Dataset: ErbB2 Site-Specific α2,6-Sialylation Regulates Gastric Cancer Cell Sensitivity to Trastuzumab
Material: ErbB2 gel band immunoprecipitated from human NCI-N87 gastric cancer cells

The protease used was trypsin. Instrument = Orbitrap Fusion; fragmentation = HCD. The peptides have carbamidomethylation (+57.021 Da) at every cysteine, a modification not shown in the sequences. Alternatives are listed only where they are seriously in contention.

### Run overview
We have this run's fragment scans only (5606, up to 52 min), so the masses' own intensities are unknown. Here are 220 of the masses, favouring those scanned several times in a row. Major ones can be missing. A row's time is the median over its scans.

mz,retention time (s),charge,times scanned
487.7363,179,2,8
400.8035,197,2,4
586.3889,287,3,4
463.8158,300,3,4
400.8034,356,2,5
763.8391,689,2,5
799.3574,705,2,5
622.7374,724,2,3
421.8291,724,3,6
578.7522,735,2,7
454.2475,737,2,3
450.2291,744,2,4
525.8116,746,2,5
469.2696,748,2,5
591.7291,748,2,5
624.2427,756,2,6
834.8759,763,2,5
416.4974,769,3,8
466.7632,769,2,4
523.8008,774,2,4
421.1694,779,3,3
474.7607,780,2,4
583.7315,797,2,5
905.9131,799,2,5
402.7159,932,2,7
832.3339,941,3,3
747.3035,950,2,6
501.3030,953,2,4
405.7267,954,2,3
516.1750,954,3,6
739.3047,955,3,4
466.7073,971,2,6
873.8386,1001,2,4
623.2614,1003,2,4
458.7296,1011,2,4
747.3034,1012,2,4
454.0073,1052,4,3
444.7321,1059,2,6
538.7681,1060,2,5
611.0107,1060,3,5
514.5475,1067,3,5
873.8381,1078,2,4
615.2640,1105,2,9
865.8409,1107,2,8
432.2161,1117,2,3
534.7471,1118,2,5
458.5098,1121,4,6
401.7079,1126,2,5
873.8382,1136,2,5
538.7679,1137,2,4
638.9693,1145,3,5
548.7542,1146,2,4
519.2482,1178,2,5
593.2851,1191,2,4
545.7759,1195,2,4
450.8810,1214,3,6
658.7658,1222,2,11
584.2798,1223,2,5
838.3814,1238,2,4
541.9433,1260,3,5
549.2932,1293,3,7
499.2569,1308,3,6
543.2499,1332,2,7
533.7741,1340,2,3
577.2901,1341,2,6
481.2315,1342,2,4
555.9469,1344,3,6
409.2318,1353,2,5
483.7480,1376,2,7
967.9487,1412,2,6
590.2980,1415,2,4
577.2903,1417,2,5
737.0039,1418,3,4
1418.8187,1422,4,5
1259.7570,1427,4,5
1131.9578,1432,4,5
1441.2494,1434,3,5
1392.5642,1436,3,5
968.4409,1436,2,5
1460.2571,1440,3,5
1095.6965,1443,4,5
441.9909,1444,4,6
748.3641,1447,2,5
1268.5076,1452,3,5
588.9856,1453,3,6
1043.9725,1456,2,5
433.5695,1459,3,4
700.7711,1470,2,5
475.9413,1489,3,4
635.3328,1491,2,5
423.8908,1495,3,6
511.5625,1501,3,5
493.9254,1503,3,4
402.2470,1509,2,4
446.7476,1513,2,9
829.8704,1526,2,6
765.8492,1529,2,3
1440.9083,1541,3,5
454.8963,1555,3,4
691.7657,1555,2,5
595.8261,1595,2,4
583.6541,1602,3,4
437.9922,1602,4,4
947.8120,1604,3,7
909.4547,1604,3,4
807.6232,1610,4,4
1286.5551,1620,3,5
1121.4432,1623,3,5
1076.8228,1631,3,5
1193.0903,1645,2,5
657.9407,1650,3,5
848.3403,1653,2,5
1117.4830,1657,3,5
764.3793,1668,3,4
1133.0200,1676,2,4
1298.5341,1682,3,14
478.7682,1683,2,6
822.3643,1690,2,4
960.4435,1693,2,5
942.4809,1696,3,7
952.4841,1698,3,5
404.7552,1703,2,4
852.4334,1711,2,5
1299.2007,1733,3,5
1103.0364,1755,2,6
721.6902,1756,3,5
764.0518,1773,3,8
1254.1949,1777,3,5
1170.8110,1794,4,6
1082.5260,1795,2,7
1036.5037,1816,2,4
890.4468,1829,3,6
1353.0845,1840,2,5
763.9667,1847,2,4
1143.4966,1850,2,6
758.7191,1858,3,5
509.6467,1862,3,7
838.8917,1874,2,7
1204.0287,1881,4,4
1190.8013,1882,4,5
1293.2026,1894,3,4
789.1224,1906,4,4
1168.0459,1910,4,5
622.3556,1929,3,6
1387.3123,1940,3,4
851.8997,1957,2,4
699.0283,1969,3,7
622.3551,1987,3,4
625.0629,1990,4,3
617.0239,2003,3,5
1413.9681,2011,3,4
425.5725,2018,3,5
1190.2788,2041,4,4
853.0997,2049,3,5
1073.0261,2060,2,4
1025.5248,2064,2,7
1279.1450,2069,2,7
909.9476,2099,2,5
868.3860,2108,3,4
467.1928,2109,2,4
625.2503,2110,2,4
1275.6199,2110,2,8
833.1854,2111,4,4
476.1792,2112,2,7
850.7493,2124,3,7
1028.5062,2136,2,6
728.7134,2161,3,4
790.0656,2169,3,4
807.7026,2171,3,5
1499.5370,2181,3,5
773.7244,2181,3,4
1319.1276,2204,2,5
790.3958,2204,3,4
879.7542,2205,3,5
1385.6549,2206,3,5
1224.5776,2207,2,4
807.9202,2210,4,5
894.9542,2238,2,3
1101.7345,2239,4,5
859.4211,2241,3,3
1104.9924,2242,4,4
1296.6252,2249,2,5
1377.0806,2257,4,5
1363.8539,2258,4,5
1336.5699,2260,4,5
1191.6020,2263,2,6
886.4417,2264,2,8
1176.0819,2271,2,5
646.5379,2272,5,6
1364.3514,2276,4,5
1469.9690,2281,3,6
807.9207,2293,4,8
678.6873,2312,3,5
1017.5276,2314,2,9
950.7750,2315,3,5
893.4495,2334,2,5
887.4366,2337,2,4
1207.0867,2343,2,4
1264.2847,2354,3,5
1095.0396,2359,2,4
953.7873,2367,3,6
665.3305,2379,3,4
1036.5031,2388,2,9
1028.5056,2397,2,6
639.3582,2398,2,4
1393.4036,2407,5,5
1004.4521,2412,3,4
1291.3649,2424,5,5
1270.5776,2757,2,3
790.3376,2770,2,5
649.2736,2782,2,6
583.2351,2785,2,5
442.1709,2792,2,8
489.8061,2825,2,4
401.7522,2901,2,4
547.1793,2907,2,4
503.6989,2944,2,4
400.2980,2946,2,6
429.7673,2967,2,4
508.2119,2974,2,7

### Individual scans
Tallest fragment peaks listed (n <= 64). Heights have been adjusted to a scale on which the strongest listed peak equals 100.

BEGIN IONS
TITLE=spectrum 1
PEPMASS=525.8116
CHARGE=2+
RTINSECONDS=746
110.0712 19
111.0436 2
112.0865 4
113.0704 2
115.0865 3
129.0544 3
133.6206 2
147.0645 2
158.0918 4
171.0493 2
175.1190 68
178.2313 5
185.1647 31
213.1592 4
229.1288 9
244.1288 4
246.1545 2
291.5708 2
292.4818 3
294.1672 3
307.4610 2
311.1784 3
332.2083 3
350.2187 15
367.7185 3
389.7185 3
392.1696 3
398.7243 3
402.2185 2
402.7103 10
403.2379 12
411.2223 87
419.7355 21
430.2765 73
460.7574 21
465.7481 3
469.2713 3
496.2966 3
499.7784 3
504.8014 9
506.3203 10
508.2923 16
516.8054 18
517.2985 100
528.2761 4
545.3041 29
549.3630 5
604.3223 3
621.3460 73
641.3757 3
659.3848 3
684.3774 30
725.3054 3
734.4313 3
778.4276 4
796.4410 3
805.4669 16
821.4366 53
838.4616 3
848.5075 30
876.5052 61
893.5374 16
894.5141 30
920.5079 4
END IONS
What each peak is: 175.1190 is y1 | 246.1545 is y2 | 430.2765 is y4 | 545.3041 is y5 | 838.4616 is y7 | 419.7355 is y7^2+ | 469.2713 is y8^2+ | 213.1592 is b2 | 350.2187 is b3 | 506.3203 is b4 | 621.3460 is b5 | 311.1784 is b5^2+ | 734.4313 is b6 | 367.7185 is b6^2+ | 805.4669 is b7 | 403.2379 is b7^2+ | 876.5052 is b8 | 158.0918 is y1-17 | 229.1288 is y2-17 | 528.2761 is y5-17 | 684.3774 is y6-17 | 821.4366 is y7-17 | 411.2223 is y7-17^2+ | 920.5079 is y8-17 | 460.7574 is y8-17^2+ | 332.2083 is b3-18 | 604.3223 is b5-17 | 185.1647 is a2 | 848.5075 is a8 | 516.8054 is parent-18^2+ | 517.2985 is parent-17^2+ | 294.1672 is int HR | 110.0712 is imm. H | 112.0865 is imm. R-17
ID: LVHRDLAAR [0.99]

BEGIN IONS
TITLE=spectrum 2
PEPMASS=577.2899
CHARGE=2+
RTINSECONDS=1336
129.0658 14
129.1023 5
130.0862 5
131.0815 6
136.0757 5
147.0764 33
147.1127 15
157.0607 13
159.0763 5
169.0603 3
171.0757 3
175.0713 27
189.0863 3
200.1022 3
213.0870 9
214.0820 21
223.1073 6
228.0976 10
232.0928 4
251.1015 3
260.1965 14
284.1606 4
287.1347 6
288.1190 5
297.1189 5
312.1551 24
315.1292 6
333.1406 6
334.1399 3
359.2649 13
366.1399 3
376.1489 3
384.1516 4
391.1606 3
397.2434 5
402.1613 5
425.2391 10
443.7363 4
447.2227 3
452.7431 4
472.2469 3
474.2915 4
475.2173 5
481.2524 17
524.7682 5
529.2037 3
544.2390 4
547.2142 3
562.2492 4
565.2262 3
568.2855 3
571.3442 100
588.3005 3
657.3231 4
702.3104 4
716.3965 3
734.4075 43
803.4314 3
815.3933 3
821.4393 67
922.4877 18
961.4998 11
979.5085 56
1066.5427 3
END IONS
What each peak is: 147.1127 is y1 | 260.1965 is y2 | 359.2649 is y3 | 474.2915 is y4 | 571.3442 is y5 | 734.4075 is y6 | 821.4393 is y7 | 922.4877 is y8 | 979.5085 is y9 | 1066.5427 is y10 | 175.0713 is b2 | 232.0928 is b3 | 333.1406 is b4 | 129.1023 is y1-18 | 130.0862 is y1-17 | 716.3965 is y6-18 | 803.4314 is y7-18 | 452.7431 is y8-18^2+ | 961.4998 is y9-18 | 481.2524 is y9-18^2+ | 524.7682 is y10-18^2+ | 157.0607 is b2-18 | 214.0820 is b3-18 | 315.1292 is b4-18 | 402.1613 is b5-18 | 565.2262 is b6-18 | 147.0764 is a2 | 568.2855 is parent-18^2+ | 131.0815 is int GT-28 | 159.0763 is int GT | 171.0757 is int TS-18 | 189.0863 is int TS | 213.0870 is int PD | 223.1073 is int SY-28 | 251.1015 is int SY | 312.1551 is int PDV | 376.1489 is int YPD | 425.2391 is int PDVL | 475.2173 is int YPDV | 136.0757 is imm. Y
ID: SSGTSYPDVLK [0.99]

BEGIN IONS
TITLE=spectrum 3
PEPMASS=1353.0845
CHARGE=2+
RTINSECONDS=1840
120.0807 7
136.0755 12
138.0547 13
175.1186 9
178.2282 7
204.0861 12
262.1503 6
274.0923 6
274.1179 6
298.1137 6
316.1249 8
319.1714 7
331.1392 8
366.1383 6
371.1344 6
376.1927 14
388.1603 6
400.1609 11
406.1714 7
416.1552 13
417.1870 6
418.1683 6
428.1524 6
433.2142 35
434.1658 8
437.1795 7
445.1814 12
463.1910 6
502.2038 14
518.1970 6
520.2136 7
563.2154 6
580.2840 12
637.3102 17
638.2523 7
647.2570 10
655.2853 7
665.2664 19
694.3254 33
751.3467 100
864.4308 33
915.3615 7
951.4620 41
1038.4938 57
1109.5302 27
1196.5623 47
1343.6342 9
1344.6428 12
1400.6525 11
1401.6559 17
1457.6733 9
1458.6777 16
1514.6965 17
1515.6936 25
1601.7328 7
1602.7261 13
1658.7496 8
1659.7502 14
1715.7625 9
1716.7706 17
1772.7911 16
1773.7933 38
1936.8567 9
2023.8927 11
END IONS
What each peak is: 175.1186 is y1 | 262.1503 is y2 | 319.1714 is y3 | 376.1927 is y4 | 433.2142 is y5 | 580.2840 is y6 | 637.3102 is y7 | 694.3254 is y8 | 751.3467 is y9 | 864.4308 is y10 | 951.4620 is y11 | 1038.4938 is y12 | 1109.5302 is y13 | 1196.5623 is y14 | 1343.6342 is y15 | 1400.6525 is y16 | 1457.6733 is y17 | 1514.6965 is y18 | 1601.7328 is y19 | 1658.7496 is y20 | 1715.7625 is y21 | 1772.7911 is y22 | 316.1249 is b5 | 463.1910 is b6 | 520.2136 is b7 | 298.1137 is b5-18 | 445.1814 is b6-18 | 502.2038 is b7-18 | 665.2664 is b8-18 | 915.3615 is b10-18 | 120.0807 is imm. F | 136.0755 is imm. Y | 1344.6428 is y15 M+1 | 1401.6559 is y16 M+1 | 1515.6936 is y18 M+1 | 1659.7502 is y20 M+1 | 1716.7706 is y21 M+1
ID: GGGGSFGYSYGGGSGGGFSASSLGGGFGGGSR [0.99]

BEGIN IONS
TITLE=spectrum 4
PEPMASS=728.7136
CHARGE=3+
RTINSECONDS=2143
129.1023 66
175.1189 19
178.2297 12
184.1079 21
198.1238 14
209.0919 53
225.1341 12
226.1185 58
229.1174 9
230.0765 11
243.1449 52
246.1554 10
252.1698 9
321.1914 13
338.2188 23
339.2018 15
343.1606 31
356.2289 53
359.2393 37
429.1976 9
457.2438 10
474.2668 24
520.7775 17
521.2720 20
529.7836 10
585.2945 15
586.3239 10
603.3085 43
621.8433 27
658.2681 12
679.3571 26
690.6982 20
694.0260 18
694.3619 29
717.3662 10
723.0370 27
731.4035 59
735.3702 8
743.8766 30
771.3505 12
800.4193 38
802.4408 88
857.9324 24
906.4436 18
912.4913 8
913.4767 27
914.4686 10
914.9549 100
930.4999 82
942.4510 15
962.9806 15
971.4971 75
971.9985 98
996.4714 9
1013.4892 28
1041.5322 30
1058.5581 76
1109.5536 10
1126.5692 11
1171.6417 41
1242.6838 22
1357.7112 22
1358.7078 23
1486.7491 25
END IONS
What each peak is: 175.1189 is y1 | 246.1554 is y2 | 359.2393 is y3 | 474.2668 is y4 | 603.3085 is y5 | 731.4035 is y6 | 802.4408 is y7 | 930.4999 is y8 | 1058.5581 is y9 | 529.7836 is y9^2+ | 1171.6417 is y10 | 586.3239 is y10^2+ | 1242.6838 is y11 | 621.8433 is y11^2+ | 1357.7112 is y12 | 679.3571 is y12^2+ | 1486.7491 is y13 | 743.8766 is y13^2+ | 800.4193 is y14^2+ | 857.9324 is y15^2+ | 914.9549 is y16^2+ | 971.4971 is y17^2+ | 690.6982 is y18^3+ | 243.1449 is b2 | 356.2289 is b3 | 585.2945 is b5 | 942.4510 is b8 | 1013.4892 is b9 | 1126.5692 is b10 | 457.2438 is y4-17 | 912.4913 is y8-18 | 913.4767 is y8-17 | 1041.5322 is y9-17 | 520.7775 is y9-18^2+ | 521.2720 is y9-17^2+ | 735.3702 is y13-17^2+ | 906.4436 is y16-17^2+ | 962.9806 is y17-17^2+ | 225.1341 is b2-18 | 226.1185 is b2-17 | 338.2188 is b3-18 | 339.2018 is b3-17 | 996.4714 is b9-17 | 1109.5536 is b10-17 | 723.0370 is parent-17^3+ | 229.1174 is int DL | 230.0765 is int ND | 343.1606 is int LND | 429.1976 is int LEDA | 971.9985 is y17^2+ M+1 | 1358.7078 is y12 M+1
ID: NKLNDLEDALQQAKEDLAR [0.99]

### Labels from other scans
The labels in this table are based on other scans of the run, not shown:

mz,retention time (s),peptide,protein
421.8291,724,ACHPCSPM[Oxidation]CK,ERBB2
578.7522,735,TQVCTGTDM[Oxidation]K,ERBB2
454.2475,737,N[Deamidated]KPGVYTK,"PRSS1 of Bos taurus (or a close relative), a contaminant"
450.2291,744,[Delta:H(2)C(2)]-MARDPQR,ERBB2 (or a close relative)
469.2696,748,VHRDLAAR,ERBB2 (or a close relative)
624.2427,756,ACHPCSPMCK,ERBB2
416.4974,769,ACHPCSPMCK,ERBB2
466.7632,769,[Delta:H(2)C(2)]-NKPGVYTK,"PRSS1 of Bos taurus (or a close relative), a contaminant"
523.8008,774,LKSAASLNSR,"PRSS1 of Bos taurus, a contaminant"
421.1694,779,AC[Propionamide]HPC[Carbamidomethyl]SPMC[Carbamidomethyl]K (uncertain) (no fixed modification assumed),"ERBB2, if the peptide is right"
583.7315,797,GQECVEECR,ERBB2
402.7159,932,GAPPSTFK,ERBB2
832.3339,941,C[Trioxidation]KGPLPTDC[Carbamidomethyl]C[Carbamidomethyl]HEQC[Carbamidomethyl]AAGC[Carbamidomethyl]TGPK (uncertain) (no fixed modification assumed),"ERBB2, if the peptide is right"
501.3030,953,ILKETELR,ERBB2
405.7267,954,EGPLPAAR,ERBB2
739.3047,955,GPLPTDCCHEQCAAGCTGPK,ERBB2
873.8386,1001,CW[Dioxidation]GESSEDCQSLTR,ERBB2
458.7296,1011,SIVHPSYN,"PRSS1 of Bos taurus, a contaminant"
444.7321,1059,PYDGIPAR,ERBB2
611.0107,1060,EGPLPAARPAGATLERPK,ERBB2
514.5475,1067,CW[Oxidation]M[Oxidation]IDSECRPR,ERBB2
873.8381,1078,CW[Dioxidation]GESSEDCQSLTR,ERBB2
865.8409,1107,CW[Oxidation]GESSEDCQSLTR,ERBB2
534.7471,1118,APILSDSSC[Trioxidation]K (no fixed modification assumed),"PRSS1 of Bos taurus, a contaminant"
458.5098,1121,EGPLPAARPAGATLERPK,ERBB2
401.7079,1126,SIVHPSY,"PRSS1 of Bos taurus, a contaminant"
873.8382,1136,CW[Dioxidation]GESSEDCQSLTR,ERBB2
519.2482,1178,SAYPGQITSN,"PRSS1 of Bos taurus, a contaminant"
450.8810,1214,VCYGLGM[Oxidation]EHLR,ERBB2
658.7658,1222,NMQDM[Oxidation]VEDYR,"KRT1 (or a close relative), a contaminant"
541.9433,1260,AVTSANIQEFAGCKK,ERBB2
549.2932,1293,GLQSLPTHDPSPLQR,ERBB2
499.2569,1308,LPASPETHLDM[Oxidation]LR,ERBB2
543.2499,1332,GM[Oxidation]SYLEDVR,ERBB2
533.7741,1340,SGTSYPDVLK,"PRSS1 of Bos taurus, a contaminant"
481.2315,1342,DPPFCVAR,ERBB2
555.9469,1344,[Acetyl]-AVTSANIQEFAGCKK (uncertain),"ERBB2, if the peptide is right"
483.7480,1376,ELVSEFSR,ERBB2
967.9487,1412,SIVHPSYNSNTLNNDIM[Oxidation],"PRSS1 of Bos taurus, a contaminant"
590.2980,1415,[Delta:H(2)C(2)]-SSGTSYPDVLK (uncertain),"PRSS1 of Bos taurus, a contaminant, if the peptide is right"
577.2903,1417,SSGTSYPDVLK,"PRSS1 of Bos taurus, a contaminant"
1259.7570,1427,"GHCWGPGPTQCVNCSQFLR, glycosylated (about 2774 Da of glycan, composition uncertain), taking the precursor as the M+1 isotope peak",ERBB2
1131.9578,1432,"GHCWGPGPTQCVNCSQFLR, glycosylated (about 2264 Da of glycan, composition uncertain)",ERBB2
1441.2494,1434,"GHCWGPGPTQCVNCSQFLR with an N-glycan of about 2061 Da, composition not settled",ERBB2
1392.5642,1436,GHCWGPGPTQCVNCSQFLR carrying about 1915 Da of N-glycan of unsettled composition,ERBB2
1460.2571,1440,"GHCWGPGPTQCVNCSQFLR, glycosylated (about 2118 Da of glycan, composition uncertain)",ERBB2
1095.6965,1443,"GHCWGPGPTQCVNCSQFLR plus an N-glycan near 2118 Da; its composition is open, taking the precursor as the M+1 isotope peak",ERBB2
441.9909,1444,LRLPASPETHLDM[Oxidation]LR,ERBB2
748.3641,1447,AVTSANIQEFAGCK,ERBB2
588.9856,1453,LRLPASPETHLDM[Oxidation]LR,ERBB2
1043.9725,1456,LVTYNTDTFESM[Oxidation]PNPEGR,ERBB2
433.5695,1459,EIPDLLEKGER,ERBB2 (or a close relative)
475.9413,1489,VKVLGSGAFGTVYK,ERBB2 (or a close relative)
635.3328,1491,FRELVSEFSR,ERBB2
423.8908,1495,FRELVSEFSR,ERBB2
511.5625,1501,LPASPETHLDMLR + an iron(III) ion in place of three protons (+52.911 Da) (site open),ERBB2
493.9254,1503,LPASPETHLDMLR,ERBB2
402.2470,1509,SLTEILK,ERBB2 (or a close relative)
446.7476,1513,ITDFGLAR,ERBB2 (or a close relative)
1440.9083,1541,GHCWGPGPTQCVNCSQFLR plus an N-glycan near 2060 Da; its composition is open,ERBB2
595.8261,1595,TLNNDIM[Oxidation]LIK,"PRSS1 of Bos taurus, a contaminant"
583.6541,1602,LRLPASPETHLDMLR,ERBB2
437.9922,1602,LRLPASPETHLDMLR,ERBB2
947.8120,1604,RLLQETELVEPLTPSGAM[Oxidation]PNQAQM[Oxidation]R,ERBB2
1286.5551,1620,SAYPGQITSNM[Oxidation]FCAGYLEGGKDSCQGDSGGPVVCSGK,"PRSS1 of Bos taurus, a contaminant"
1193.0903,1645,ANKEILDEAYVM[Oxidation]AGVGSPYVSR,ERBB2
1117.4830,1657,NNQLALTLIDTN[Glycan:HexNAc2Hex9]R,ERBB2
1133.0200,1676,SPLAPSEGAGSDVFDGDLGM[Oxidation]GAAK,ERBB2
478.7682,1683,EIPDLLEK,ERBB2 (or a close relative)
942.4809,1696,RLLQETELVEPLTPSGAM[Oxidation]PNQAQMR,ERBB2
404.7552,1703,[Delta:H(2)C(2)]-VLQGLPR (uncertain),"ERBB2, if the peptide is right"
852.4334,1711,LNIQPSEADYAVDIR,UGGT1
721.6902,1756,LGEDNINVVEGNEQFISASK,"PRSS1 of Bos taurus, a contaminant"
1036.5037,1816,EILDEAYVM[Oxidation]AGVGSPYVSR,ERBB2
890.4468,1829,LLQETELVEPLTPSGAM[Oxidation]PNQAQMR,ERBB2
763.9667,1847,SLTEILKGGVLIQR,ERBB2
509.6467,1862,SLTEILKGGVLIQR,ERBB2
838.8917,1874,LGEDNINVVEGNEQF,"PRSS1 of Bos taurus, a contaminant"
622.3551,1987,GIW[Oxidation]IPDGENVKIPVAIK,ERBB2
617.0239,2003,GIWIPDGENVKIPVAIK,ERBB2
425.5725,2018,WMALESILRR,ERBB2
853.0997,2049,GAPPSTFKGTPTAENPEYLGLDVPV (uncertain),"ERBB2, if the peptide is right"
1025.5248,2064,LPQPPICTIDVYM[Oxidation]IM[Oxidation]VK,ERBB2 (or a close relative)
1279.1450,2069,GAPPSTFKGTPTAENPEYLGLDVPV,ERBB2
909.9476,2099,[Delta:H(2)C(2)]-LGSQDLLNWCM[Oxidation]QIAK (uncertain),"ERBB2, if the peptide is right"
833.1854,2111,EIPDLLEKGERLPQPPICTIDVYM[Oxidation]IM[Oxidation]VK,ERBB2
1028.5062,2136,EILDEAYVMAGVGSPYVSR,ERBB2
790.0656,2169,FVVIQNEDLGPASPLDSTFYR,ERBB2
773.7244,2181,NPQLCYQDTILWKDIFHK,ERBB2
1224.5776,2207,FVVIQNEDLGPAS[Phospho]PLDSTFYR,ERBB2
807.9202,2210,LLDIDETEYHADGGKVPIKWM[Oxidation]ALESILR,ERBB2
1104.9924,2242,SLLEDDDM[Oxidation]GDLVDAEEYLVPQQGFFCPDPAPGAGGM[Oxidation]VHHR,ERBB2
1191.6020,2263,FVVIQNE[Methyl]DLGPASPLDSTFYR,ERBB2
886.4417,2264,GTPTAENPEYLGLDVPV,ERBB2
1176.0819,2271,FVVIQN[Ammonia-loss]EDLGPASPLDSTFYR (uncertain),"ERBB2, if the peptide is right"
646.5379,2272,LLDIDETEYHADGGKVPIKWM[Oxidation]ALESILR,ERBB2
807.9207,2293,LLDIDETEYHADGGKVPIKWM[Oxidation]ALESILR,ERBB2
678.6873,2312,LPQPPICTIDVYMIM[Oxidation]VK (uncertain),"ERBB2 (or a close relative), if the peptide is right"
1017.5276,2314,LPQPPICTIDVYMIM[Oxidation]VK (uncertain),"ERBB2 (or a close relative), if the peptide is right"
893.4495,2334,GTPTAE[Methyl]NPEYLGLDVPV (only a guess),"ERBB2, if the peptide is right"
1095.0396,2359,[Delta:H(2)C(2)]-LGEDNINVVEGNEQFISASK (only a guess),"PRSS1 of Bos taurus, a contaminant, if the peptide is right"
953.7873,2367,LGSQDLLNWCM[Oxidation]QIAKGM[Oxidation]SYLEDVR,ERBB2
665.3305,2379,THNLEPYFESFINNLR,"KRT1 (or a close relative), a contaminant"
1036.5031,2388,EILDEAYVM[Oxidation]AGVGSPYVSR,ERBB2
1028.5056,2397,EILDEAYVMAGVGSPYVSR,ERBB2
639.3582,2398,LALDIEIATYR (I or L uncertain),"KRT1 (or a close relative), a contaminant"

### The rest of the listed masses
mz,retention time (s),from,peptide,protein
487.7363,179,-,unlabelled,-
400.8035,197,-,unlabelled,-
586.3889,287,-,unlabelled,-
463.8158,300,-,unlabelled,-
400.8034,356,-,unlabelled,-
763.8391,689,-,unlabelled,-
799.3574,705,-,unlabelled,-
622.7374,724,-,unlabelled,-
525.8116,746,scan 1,LVHRDLAAR,ERBB2 (or a close relative)
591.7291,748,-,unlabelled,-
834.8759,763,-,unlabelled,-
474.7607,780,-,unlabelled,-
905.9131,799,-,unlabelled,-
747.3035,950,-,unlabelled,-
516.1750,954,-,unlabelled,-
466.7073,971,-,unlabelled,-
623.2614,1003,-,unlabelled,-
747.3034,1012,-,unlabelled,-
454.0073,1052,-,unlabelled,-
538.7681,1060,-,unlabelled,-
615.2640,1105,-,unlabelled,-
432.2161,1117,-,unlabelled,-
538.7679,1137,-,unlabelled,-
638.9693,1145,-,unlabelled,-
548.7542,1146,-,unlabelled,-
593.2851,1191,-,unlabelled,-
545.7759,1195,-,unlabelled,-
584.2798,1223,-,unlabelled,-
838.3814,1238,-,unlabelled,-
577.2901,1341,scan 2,SSGTSYPDVLK,"PRSS1 of Bos taurus, a contaminant"
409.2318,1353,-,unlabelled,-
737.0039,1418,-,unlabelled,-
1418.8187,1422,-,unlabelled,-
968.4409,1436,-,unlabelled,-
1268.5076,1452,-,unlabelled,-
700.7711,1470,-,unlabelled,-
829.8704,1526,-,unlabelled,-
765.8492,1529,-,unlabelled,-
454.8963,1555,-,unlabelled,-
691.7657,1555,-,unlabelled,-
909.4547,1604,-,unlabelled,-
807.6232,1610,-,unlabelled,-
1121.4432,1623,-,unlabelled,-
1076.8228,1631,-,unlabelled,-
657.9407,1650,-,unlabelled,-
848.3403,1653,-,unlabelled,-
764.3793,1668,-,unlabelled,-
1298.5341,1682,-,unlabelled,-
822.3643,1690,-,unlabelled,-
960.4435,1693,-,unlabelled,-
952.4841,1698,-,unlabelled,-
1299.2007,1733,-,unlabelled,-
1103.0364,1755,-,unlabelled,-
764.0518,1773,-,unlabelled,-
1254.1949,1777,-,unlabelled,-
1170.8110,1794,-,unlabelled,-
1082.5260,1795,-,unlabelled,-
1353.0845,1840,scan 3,GGGGSFGYSYGGGSGGGFSASSLGGGFGGGSR,"KRT9 (or a close relative), a contaminant"
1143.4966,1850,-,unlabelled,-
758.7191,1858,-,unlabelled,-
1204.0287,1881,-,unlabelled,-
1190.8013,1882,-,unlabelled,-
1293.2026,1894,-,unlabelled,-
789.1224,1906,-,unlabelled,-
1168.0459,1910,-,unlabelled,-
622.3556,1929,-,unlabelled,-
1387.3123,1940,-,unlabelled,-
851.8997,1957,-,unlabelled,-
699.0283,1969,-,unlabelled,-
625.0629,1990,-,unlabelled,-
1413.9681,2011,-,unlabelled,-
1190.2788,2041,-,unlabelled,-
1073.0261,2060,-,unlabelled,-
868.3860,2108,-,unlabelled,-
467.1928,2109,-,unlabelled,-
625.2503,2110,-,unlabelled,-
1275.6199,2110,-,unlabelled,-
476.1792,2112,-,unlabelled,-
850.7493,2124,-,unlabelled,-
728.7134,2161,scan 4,NKLNDLEDALQQAKEDLAR,"KRT1 (or a close relative), a contaminant"
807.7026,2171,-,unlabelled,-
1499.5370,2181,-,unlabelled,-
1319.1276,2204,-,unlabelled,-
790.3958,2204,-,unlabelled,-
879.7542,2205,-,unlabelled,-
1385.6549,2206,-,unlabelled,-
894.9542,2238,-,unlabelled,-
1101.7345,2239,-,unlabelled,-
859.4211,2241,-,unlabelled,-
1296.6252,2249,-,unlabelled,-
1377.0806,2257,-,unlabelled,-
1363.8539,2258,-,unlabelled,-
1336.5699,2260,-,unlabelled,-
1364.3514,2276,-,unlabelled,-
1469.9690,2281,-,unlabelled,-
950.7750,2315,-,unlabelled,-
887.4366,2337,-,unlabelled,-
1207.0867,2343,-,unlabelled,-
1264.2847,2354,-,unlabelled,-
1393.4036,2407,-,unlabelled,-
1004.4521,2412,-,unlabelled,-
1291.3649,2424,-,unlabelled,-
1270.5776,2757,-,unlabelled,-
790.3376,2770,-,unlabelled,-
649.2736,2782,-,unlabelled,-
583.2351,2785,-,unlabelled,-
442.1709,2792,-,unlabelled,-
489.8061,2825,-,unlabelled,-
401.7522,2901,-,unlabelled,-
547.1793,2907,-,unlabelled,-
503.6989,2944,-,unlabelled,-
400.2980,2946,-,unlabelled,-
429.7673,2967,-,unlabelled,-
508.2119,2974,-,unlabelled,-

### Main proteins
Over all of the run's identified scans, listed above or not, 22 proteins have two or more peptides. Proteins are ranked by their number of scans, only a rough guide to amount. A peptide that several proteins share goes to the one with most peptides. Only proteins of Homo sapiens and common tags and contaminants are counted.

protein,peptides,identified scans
"Receptor tyrosine-protein kinase erbB-2 (ERBB2, P04626)",183,990
"Serine protease 1 (PRSS1, P00760, Bos taurus), a common contaminant",61,281
"Keratin, type II cytoskeletal 1 (KRT1, P04264), a common contaminant",48,109
"Albumin (ALB, P02769, Bos taurus), a common contaminant",38,61
"Keratin, type I cytoskeletal 10 (KRT10, P13645), a common contaminant",31,60
"Keratin, type I cytoskeletal 9 (KRT9, P35527), a common contaminant",22,48
"Clathrin heavy chain 1 (CLTC, Q00610)",40,44
"Keratin, type II cytoskeletal 2 epidermal (KRT2, P35908), a common contaminant",28,36
"Bifunctional glutamate/proline--tRNA ligase (EPRS1, P07814)",18,18
"Keratin, type I cytoskeletal 16 (KRT16, P08779), a common contaminant",13,15
"Probable ATP-dependent RNA helicase DDX60 (DDX60, Q8IY21)",13,13
"Keratin, type II cytoskeletal 5 (KRT5, P13647), a common contaminant",11,12
"Sterile alpha motif domain-containing protein 9 (SAMD9, Q5K651)",9,10
"Keratin, type II cytoskeletal 6A (KRT6A, P02538), a common contaminant",8,8
"Eukaryotic translation initiation factor 3 subunit A (EIF3A, Q14152)",7,7
"UDP-glucose:glycoprotein glucosyltransferase 1 (UGGT1, Q9NYU2)",3,7
"Glycogen debranching enzyme (AGL, P35573)",6,6
"Keratin, type I cytoskeletal 14 (KRT14, P02533), a common contaminant",3,5
"Epidermal growth factor receptor (EGFR, P00533)",4,4
"Ubiquitin-ribosomal protein eL40 fusion protein (UBA52, P62987) (or a close relative)",3,3
"Keratin, type II cytoskeletal 6B (KRT6B, P04259), a common contaminant",2,2
"Trypsin (P00761, Sus scrofa), a common contaminant",2,2